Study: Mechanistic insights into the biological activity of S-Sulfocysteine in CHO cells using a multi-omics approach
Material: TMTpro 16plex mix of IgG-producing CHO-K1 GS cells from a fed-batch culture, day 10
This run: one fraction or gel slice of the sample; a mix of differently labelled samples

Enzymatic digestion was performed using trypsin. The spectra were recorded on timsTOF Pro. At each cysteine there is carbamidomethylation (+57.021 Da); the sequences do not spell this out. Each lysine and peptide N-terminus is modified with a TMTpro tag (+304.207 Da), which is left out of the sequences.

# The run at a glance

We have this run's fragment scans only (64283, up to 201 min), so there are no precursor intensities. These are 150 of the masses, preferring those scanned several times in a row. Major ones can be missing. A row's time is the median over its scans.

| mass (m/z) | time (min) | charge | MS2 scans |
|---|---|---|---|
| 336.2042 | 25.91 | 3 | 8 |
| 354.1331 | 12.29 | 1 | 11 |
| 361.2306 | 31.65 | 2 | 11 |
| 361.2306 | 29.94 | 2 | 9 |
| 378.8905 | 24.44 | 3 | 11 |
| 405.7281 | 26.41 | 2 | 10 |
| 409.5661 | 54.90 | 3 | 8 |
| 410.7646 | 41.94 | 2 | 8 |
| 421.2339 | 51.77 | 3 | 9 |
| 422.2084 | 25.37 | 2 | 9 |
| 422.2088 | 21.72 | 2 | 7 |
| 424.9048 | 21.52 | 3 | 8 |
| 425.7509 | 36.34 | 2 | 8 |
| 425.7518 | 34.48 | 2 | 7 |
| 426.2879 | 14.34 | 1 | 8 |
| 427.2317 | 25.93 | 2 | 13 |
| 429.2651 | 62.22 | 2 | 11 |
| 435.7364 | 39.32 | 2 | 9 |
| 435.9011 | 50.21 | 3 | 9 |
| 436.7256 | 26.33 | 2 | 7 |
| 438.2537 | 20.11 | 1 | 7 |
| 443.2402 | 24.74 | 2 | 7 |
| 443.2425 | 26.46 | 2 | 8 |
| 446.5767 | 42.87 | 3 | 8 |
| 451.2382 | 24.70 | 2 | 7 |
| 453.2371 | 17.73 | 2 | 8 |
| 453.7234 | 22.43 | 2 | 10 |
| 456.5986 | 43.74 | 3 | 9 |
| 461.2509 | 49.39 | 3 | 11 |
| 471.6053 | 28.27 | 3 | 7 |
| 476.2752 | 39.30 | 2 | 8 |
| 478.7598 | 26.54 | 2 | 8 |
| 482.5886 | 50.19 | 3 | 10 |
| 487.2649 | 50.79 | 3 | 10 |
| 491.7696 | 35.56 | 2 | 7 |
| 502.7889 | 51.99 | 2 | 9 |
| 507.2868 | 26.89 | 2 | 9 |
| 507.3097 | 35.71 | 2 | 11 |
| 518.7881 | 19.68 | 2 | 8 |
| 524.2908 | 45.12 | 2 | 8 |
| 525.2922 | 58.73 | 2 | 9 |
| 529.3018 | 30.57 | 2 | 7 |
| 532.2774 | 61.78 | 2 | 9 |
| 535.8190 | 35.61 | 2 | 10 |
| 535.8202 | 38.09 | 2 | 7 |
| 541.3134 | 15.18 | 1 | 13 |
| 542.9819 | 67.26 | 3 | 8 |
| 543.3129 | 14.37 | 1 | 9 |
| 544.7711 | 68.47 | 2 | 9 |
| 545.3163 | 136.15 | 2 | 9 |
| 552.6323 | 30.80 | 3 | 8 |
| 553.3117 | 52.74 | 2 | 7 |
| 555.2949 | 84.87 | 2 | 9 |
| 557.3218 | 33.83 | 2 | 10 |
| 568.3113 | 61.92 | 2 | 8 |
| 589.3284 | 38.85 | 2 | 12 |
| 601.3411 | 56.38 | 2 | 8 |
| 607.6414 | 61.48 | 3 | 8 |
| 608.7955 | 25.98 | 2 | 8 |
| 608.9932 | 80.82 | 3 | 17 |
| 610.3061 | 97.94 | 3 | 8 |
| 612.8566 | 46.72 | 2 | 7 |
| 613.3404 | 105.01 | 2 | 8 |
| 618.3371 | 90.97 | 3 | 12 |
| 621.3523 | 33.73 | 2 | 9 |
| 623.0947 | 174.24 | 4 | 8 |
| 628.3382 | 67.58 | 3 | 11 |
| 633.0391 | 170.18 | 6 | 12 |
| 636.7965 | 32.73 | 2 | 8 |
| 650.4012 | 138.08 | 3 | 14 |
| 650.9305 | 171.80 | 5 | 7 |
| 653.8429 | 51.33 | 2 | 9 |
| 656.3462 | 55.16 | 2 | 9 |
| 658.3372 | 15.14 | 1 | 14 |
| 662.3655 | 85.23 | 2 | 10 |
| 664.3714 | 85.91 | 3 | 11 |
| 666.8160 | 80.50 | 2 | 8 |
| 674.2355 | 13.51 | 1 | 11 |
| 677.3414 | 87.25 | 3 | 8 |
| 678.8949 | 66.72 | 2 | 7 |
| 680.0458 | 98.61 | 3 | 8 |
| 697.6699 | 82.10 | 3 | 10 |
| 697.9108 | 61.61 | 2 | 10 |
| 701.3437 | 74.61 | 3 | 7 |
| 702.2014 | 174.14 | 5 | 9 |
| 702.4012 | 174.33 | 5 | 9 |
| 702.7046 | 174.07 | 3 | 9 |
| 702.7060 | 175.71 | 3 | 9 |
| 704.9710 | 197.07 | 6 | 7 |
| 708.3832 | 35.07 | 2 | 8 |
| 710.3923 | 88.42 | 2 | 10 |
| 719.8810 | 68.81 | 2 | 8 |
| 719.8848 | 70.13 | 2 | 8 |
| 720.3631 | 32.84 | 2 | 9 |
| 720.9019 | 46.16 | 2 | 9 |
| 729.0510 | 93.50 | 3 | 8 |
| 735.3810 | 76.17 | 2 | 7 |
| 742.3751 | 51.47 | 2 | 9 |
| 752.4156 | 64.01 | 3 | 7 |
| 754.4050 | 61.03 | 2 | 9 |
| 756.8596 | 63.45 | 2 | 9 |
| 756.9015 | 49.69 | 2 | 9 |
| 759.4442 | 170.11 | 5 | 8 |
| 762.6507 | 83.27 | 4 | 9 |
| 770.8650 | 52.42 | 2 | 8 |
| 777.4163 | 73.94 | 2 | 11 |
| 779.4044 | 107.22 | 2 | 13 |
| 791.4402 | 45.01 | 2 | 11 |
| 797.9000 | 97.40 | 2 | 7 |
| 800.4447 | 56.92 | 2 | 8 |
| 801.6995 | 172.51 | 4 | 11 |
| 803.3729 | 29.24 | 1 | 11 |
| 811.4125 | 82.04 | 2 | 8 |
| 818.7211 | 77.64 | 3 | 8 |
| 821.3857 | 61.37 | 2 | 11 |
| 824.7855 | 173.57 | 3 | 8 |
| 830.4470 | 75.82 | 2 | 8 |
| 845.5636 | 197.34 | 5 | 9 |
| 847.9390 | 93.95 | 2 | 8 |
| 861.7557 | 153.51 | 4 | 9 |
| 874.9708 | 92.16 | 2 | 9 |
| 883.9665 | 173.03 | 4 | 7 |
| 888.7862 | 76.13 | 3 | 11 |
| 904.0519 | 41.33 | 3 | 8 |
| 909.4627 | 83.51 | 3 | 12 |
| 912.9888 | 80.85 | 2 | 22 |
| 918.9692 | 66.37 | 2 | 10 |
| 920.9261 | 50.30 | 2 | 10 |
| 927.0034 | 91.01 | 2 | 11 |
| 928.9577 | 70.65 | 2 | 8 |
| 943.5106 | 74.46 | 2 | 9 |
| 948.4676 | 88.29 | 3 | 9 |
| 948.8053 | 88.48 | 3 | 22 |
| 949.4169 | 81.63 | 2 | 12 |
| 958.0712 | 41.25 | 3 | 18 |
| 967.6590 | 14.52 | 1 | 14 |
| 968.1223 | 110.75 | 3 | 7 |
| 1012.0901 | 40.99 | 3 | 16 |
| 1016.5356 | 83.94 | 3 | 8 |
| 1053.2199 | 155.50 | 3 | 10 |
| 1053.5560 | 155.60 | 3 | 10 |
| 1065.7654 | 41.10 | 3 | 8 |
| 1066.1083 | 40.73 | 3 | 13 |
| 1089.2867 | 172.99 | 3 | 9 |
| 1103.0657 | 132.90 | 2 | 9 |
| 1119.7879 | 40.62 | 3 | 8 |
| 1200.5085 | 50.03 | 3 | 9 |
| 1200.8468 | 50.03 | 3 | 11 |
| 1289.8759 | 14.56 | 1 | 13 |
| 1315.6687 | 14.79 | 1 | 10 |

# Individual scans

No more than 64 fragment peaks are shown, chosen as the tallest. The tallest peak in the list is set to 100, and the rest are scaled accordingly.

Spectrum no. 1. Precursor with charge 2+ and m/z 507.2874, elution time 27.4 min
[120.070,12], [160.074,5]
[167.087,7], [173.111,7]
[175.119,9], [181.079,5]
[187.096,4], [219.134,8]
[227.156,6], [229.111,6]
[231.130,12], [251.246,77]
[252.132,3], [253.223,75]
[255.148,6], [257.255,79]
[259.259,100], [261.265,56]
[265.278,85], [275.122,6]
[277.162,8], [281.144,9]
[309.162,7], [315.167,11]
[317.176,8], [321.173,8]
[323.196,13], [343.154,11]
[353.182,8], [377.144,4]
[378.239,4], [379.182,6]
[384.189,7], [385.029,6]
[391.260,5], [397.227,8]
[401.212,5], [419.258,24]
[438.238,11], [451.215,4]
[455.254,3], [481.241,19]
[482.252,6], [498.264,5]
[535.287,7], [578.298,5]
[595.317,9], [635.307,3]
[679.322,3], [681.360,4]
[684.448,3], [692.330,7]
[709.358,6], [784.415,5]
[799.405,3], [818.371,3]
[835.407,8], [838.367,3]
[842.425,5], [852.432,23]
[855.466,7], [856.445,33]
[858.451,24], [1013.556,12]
Explained peaks: y1+ (175.119), y3-NH3+ (384.189), a2+ (391.260), y3+ (401.212), b2+ (419.258), y4-NH3+ (481.241), y4+ (498.264), y5+ (595.317), y6-NH3+ (635.307)
Assignment: GGPPPER (90%)

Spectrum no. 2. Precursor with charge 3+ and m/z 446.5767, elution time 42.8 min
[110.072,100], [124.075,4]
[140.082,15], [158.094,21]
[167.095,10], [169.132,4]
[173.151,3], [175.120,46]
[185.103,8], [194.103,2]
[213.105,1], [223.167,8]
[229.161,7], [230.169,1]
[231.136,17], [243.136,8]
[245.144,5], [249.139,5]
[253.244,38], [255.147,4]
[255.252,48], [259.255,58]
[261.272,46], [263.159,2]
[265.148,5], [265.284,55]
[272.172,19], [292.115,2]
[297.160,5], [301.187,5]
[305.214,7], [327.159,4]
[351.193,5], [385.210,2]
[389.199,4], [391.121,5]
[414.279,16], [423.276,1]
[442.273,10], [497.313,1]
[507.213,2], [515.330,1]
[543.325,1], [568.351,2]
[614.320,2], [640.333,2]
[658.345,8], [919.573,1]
Explained peaks: immonium H (110.072), y1-NH3+ (158.094), y1+ (175.120), y3++ (194.103), y2-NH3+ (255.147), b2-H2O++ (263.159), y2+ (272.172), tag ion (305.214), y7-H2O++ (389.199), a1+ (414.279), b1+ (442.273), a2+ (515.330), b2+ (543.325), b3-H2O+ (640.333), b3+ (658.345)
Assignment: HTDPVPDPR (98%)

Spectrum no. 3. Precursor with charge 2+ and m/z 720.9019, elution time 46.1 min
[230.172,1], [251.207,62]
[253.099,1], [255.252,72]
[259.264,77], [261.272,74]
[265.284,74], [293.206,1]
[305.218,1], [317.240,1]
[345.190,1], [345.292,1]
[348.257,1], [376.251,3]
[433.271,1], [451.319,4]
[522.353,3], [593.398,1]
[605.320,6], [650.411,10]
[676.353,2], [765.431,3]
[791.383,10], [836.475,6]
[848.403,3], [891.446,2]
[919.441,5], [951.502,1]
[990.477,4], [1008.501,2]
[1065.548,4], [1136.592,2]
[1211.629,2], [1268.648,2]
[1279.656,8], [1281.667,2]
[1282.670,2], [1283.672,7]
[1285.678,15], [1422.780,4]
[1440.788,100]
Explained peaks: a1+ (348.257), b1+ (376.251), b2+ (433.271), y1+ (451.319), y2+ (522.353), y3+ (593.398), b4+ (605.320), y4+ (650.411), b5+ (676.353), y5+ (765.431), b6+ (791.383), y6+ (836.475), b7+ (848.403), a8+ (891.446), b8+ (919.441), y7+ (951.502), b9+ (990.477), y9+ (1065.548), p+ (1440.788)
Assignment: AGGDADGAAK (90%)

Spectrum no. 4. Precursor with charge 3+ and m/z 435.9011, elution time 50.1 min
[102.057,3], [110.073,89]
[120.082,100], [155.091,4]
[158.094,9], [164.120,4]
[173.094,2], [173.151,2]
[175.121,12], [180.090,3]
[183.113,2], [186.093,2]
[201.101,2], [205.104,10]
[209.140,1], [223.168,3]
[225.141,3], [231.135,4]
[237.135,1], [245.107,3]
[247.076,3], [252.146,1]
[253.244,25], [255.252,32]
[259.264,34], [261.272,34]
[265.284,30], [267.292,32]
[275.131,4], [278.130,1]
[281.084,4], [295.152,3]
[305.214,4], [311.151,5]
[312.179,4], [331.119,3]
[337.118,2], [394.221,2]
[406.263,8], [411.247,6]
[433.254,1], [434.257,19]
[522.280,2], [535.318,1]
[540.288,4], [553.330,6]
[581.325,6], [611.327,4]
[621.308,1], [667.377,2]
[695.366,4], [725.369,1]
Explained peaks: immonium H (110.073), immonium F (120.082), y1-NH3+ (158.094), y1+ (175.121), internal-VH-CO (209.140), internal-VH (237.135), y2-NH3+ (295.152), tag ion (305.214), y2+ (312.179), y3-NH3+ (394.221), a1+ (406.263), y3+ (411.247), b1+ (434.257), y4-H2O+ (522.280), y4+ (540.288), a2+ (553.330), b2+ (581.325), y5+ (611.327), a3+ (667.377), b3+ (695.366), y6+ (725.369)
Assignment: EFNAEVHR (99%)

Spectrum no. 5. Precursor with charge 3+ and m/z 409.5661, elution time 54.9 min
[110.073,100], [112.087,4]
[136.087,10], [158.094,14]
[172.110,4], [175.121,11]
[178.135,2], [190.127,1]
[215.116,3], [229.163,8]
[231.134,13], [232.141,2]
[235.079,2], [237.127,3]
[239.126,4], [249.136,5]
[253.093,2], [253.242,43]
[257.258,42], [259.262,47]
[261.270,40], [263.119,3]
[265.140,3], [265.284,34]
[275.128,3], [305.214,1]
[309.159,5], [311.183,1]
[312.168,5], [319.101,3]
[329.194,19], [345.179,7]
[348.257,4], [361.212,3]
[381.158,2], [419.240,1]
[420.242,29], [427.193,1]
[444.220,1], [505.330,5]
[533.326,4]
Explained peaks: immonium H (110.073), immonium R-NH3 (112.087), y1-NH3+ (158.094), y1+ (175.121), y2-NH3+ (215.116), y2+ (232.141), tag ion (305.214), y3-H2O+ (311.183), y3-NH3+ (312.168), y3+ (329.194), b1+ (420.242), y4-NH3+ (427.193), y4+ (444.220), a2+ (505.330), b2+ (533.326)
Assignment: DIIHDPGR (99%)

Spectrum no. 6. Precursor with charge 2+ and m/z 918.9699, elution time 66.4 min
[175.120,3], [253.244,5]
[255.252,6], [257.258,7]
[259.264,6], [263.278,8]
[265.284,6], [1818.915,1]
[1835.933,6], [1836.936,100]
Explained peaks: y1+ (175.120), p+ (1836.936)
Assignment: AVTEQGAELSNEER (60%)

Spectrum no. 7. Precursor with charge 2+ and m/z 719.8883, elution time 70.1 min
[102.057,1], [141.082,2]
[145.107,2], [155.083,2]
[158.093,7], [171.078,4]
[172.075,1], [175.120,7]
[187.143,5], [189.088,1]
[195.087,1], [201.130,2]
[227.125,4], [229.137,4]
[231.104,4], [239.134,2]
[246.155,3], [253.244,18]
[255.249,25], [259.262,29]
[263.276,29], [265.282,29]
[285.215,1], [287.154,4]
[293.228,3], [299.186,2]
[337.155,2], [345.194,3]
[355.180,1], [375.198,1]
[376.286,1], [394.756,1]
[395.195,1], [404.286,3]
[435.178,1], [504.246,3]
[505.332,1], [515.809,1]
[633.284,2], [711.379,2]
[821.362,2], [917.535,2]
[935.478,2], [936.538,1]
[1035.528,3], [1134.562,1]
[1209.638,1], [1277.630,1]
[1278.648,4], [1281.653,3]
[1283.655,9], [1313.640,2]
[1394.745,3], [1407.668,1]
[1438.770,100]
Explained peaks: y1-NH3+ (158.093), y1+ (175.120), y2+ (246.155), y3+ (375.198), a1+ (376.286), b1+ (404.286), y4+ (504.246), b2+ (505.332), y5+ (633.284), p-NH3++ (711.379), y7+ (821.362), b6-H2O+ (917.535), p+ (1438.770)
Assignment: VTLTSEEEAR (90%)

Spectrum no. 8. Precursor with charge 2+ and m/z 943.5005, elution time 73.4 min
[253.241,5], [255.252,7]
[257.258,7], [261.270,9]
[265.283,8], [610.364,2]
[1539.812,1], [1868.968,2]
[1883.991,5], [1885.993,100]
Explained peaks: y6+ (610.364), p+ (1885.993)
Assignment: EQLQTEQDVPAPAR (60%)

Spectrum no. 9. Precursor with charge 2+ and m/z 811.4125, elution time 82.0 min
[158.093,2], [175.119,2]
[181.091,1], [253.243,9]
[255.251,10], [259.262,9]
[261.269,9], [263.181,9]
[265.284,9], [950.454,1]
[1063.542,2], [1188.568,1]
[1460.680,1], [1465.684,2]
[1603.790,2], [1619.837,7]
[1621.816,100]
Explained peaks: y1-NH3+ (158.093), y1+ (175.119), b5+ (950.454), b6+ (1063.542), y10+ (1188.568), p+ (1621.816)
Assignment: ELCENLPTEGR (90%)

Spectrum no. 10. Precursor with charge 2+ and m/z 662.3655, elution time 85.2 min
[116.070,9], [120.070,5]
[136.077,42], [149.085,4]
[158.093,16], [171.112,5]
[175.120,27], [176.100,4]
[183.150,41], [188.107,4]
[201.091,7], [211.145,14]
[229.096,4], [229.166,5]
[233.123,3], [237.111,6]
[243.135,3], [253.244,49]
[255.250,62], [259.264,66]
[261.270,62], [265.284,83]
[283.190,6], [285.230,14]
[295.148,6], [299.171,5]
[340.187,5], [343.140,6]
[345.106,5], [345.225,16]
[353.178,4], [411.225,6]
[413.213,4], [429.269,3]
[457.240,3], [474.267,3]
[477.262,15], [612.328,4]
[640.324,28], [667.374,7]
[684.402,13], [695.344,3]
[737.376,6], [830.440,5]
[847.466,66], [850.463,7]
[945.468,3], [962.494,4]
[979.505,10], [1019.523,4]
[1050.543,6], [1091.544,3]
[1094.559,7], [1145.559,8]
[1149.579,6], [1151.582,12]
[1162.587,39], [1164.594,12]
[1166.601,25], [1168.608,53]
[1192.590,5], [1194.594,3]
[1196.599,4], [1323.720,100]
Explained peaks: immonium Y (136.077), y1-NH3+ (158.093), y1+ (175.120), internal-PLE (340.187), y3+ (345.225), internal-PLEA (411.225), y4-NH3+ (457.240), y4+ (474.267), b2+ (477.262), a3+ (612.328), b3+ (640.324), y6-NH3+ (667.374), y6+ (684.402), b4+ (737.376), y7-NH3+ (830.440), y7+ (847.466), b5+ (850.463), y8-NH3+ (945.468), y8+ (962.494), b6+ (979.505), b7+ (1050.543), p+ (1323.720)
Assignment: GDYPLEAVR (99%)

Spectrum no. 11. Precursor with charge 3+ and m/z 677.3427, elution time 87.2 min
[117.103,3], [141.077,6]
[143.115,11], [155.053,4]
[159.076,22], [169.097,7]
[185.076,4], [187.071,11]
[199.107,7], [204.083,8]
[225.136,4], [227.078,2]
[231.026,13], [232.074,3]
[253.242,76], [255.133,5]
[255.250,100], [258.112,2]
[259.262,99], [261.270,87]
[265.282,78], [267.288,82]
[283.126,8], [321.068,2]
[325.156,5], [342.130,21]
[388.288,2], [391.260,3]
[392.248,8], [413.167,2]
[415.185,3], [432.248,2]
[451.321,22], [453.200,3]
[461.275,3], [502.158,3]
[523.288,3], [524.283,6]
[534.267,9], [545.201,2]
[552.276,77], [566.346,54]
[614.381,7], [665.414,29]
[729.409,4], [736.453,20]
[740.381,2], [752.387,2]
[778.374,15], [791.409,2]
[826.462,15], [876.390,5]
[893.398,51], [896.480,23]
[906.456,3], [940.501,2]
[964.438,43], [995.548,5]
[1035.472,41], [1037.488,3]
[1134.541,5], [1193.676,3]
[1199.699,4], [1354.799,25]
Explained peaks: internal-PED (342.130), b1+ (392.248), internal-PEDA (413.167), y1+ (451.321), internal-CPED (502.158), a2+ (524.283), b2-H2O+ (534.267), b2+ (552.276), y2+ (566.346), y3+ (665.414), y4+ (736.453), b4+ (778.374), b5+ (893.398), y5+ (896.480), b6+ (964.438), y6+ (995.548), b7+ (1035.472), b8+ (1134.541)
Assignment: SCPEDAAVCAVDK (99%)

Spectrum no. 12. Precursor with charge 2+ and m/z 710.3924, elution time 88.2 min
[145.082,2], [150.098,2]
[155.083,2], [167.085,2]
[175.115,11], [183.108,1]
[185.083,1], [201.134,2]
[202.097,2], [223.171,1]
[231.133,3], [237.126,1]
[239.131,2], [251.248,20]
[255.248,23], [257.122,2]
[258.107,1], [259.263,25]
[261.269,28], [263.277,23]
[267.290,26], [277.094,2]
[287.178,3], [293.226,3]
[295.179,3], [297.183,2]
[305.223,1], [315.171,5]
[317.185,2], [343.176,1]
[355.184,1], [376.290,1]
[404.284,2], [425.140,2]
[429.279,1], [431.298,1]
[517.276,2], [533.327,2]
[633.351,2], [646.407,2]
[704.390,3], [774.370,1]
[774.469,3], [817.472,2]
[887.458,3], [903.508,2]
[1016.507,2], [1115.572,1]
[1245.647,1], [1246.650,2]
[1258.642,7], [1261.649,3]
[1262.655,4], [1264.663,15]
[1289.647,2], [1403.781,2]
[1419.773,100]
Explained peaks: a1+ (376.290), b1+ (404.284), y4+ (517.276), b2+ (533.327), b3+ (646.407), y6+ (774.370), b4+ (774.469), y7+ (887.458), b5+ (903.508), y8+ (1016.507), b8+ (1245.647), b8+ isotope (1246.650), p+ (1419.773)
Assignment: VELQELNDR (90%)

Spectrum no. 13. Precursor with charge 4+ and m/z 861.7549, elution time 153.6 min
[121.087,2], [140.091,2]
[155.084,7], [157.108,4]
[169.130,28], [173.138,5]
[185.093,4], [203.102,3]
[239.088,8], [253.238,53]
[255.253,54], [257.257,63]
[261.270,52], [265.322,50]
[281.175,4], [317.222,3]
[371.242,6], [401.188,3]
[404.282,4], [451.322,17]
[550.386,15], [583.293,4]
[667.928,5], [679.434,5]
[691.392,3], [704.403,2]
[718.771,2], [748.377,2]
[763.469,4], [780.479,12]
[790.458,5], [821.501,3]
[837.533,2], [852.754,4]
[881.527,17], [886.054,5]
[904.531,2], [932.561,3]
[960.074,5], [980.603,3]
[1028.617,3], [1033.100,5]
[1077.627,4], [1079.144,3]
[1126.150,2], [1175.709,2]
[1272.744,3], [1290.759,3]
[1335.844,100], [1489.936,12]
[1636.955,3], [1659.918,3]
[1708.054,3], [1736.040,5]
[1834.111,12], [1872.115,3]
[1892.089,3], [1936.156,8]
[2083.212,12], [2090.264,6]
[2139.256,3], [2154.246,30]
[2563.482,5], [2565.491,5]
Explained peaks: internal-PGM(+15.99)V (401.188), b1+ (404.282), y1+ (451.322), y2+ (550.386), y3+ (679.434), b4+ (691.392), y4+ (780.479), b5+ (790.458), y5+ (881.527), y14++ (904.531), b13-NH3++ (960.074), y6+ (980.603), b14-H2O++ (1033.100), b15++ (1077.627), b16++ (1126.150), b17++ (1175.709), y9-H2O+ (1272.744), y9+ (1290.759), b7+ (1335.844), b9+ (1489.936), b10+ (1636.955), b11+ (1736.040), b13+ (1936.156), b14+ (2083.212), b15-CH4SO+ (2090.264), b15+ (2154.246), b19+ (2563.482)
Assignment: VETGVLKPGM(+15.99)VVTFAPVNVTTEVK (98%)

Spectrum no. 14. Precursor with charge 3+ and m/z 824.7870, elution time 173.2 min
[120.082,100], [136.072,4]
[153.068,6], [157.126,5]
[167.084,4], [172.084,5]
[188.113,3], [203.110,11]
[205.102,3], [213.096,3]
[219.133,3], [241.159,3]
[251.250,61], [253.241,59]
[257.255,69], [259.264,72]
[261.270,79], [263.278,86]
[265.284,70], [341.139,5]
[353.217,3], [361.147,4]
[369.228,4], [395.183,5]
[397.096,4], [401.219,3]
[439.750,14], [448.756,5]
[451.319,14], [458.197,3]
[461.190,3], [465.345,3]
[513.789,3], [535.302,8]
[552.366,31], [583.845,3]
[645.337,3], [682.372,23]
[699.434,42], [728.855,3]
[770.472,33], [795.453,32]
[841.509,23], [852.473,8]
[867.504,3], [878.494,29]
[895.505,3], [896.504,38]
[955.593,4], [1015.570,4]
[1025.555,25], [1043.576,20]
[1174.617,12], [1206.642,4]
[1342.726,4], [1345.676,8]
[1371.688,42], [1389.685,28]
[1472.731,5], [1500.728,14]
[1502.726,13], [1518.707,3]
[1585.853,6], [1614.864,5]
Explained peaks: immonium F (120.082), y1+ (451.319), b2+ (535.302), y2+ (552.366), y8-H2O++ (583.845), b3+ (682.372), y3+ (699.434), y4+ (770.472), b4+ (795.453), y5+ (841.509), b5-H2O+ (878.494), b5+ (896.504), a6+ (1015.570), b6-H2O+ (1025.555), b6+ (1043.576), b7+ (1174.617), b9-H2O+ (1371.688), b10-H2O+ (1500.728)
Assignment: TEFLTFMNTELAAFTK (99%)

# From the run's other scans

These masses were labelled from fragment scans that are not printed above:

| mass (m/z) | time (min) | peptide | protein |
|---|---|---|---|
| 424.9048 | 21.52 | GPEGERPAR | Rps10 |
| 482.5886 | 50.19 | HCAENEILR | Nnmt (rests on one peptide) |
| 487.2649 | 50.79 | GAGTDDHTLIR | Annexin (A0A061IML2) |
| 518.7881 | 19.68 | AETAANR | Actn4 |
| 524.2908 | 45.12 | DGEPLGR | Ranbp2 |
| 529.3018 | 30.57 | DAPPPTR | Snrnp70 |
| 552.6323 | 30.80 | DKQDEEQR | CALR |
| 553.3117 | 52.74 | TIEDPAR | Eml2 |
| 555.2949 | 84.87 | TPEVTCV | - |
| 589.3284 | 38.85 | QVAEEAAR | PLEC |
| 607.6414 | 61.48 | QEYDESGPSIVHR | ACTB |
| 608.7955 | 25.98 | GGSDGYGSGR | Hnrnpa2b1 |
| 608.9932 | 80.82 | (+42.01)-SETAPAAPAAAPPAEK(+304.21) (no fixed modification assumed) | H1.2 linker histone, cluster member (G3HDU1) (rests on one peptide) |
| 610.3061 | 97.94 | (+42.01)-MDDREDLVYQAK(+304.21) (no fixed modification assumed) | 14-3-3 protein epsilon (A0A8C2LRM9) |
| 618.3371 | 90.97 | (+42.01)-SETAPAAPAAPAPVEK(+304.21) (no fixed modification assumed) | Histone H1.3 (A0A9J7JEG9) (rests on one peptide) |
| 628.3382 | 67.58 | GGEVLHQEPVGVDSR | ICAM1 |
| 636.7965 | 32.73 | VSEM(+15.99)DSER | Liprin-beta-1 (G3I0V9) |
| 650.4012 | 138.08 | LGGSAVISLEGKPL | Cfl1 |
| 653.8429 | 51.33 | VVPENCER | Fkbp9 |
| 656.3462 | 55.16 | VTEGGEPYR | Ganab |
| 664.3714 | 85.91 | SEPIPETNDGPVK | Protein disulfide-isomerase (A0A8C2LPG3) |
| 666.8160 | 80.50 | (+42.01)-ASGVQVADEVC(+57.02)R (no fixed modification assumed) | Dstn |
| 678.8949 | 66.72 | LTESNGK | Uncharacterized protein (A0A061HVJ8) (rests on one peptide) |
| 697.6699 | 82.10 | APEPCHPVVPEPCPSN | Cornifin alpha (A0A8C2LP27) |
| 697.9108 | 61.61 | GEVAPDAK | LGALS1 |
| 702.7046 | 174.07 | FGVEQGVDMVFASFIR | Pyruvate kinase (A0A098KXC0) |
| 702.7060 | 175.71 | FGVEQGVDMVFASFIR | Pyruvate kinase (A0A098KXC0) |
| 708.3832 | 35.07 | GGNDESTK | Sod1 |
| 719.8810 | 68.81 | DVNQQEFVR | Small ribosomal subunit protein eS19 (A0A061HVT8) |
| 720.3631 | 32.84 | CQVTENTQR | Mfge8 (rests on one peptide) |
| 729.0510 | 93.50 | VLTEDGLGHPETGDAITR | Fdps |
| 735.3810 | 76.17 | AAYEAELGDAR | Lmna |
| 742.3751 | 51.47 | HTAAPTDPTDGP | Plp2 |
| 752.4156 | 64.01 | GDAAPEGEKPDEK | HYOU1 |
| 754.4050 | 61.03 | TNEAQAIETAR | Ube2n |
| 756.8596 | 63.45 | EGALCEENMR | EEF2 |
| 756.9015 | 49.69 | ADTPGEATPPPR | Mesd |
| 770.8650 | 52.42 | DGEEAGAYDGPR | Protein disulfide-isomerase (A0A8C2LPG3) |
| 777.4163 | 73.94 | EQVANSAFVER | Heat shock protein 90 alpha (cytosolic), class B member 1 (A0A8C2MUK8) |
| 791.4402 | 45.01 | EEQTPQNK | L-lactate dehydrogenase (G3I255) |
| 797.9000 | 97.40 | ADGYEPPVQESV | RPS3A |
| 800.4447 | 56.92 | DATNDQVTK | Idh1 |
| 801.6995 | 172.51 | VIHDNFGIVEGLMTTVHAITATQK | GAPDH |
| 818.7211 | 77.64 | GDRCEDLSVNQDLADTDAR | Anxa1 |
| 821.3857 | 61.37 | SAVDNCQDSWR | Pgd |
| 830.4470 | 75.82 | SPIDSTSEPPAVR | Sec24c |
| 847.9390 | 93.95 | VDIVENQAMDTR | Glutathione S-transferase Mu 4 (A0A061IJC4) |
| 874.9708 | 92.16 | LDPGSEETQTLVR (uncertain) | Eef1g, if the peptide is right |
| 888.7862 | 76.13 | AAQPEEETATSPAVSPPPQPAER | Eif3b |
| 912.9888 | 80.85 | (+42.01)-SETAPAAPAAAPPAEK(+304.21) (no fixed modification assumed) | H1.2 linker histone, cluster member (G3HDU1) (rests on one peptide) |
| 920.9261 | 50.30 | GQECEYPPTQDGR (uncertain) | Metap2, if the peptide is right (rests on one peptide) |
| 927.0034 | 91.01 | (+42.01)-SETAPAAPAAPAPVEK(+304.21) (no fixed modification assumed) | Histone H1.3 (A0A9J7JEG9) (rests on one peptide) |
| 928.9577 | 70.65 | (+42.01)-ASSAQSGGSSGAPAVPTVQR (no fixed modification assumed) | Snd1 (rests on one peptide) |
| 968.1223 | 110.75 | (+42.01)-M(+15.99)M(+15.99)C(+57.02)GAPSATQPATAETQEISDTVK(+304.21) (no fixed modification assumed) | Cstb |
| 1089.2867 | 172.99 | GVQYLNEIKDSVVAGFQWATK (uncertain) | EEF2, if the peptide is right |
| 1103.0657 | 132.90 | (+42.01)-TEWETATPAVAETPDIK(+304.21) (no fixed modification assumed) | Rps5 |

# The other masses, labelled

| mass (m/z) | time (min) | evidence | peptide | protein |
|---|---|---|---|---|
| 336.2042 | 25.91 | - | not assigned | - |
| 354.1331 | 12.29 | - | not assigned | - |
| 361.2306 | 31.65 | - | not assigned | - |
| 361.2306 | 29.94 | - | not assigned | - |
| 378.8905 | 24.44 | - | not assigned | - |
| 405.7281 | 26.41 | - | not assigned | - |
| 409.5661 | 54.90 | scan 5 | DIIHDPGR | Rpl8 |
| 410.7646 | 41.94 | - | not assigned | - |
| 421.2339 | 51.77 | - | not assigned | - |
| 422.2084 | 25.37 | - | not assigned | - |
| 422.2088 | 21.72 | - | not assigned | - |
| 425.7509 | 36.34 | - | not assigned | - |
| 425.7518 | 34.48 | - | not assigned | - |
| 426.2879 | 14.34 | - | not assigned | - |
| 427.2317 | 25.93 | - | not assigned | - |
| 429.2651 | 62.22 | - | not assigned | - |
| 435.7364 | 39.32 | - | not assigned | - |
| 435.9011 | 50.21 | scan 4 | EFNAEVHR | Rpl5 |
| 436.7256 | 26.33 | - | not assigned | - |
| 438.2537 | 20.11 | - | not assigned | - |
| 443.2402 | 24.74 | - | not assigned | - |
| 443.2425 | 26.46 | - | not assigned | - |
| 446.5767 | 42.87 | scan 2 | HTDPVPDPR | Atp2a2 |
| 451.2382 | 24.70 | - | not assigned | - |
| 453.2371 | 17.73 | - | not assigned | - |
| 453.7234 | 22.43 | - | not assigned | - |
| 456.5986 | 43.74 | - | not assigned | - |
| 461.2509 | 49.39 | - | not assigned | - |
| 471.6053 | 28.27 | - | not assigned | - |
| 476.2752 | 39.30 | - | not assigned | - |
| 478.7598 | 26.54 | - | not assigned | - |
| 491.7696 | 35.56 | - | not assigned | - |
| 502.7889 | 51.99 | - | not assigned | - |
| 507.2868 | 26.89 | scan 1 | GGPPPER | Staphylococcal nuclease domain-containing protein (G3GZ85) |
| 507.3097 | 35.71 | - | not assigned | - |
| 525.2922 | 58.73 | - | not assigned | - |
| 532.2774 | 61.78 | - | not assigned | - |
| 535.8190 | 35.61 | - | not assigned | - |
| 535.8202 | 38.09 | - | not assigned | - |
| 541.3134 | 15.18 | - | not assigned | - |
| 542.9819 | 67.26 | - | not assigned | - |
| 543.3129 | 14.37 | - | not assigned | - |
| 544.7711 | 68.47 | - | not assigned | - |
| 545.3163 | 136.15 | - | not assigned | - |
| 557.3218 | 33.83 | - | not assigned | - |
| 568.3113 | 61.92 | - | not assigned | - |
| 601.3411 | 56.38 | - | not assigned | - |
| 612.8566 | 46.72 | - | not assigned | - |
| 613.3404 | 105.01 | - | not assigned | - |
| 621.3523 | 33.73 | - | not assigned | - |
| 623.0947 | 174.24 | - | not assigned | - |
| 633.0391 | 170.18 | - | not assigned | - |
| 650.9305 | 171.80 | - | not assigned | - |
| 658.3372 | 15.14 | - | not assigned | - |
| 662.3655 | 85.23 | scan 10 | GDYPLEAVR | Pyruvate kinase (A0A098KXC0) |
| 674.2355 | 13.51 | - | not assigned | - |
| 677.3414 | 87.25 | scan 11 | SCPEDAAVCAVDK | Igf2r |
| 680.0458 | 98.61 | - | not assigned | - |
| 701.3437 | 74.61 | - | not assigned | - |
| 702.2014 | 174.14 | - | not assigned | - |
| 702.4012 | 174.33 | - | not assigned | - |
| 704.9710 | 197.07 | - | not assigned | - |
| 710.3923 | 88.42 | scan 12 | VELQELNDR | VIM |
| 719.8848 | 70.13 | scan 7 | VTLTSEEEAR | L-lactate dehydrogenase (G3I255) |
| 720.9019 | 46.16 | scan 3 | AGGDADGAAK | 60S ribosomal protein L6 (A0A3L7HPP8) |
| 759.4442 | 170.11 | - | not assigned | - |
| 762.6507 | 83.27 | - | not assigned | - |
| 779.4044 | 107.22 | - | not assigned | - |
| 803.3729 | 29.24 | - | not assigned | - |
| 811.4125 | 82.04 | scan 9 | ELCENLPTEGR | Ppp2r1b |
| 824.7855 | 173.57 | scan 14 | TEFLTFMNTELAAFTK | Protein S100 (A0A061II04) |
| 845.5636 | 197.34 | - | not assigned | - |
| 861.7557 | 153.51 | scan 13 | VETGVLKPGM(+15.99)VVTFAPVNVTTEVK | EEF1A1 |
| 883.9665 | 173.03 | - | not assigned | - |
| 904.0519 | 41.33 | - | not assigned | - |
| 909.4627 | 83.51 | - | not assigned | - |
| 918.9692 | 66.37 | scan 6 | AVTEQGAELSNEER (uncertain) | Ywhaq, if the peptide is right |
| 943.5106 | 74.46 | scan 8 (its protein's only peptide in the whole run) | EQLQTEQDVPAPAR (uncertain) | E3 ubiquitin-protein ligase RNF170 (A0A8C2MKU4), if the peptide is right (rests on one peptide) |
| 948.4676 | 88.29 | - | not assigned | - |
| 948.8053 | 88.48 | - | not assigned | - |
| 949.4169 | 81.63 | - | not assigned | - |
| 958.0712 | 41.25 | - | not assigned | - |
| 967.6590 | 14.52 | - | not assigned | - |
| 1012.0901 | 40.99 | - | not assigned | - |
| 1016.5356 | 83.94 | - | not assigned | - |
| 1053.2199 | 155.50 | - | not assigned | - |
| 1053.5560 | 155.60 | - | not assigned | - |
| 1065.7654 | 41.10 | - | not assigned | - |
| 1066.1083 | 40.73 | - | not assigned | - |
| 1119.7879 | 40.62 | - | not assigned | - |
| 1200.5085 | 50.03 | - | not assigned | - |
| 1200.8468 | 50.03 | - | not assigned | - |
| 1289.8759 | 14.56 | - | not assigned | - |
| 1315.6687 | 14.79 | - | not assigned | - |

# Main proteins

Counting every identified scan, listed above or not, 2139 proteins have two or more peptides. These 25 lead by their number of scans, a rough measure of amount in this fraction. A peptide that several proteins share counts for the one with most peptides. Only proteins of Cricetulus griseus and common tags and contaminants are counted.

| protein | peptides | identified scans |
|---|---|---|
| Actin, cytoplasmic 1 (ACTB, P48975) | 27 | 290 |
| Plectin (PLEC, Q9JI55) | 112 | 282 |
| Elongation factor 1-alpha 1 (EEF1A1, P62629) | 19 | 163 |
| Pyruvate kinase (H671_4g13041, A0A098KXC0) | 27 | 102 |
| Tubulin beta-5 chain (TUBB5, P69893) | 31 | 99 |
| Protein disulfide-isomerase (P4HB, Q8R4U2) | 20 | 97 |
| Myosin-9 (Myh9, A0A3L7I2J9) | 36 | 95 |
| Annexin (Anxa1, G3I5L3) | 21 | 95 |
| Histone H4 (I79_012827, G3HPV6) | 21 | 92 |
| Tubulin alpha-1A chain (TUBA1A, P68362) | 22 | 91 |
| Ribosome-binding protein 1 (Rrbp1, A0A9J7G634) | 29 | 83 |
| Vimentin (VIM, P48670) | 25 | 82 |
| Glutathione S-transferase Mu 4 (H671_1g2857, A0A061IJC4) | 14 | 81 |
| 14-3-3 protein epsilon (LOC100753603, A0A8C2LRM9) | 9 | 80 |
| Endoplasmic reticulum chaperone BiP (HSPA5, G3I8R9) | 29 | 76 |
| Serine protease 1 (PRSS1, P00760, Bos taurus), a common contaminant | 16 | 73 |
| Elongation factor 2 (EEF2, P09445) | 27 | 69 |
| Protein disulfide-isomerase (A0A8C2LPG3) | 25 | 69 |
| Neuroblast differentiation-associated protein AHNAK isoform X20 (Ahnak, A0A9J7GVT0) | 42 | 68 |
| Cofilin 1, non-muscle (Cfl1, G3IDM2) | 12 | 67 |
| Heat shock protein 90 alpha (cytosolic), class B member 1 (LOC100754792, A0A8C2MUK8) | 18 | 62 |
| Prelamin-A/C (Lmna, A0A9J7J7R1) | 27 | 61 |
| Peptidyl-prolyl cis-trans isomerase A (PPIA, P14851) | 15 | 58 |
| Glyceraldehyde-3-phosphate dehydrogenase (GAPDH, P17244) | 11 | 58 |
| Cystatin-B (Cstb, G3IKQ6) | 7 | 58 |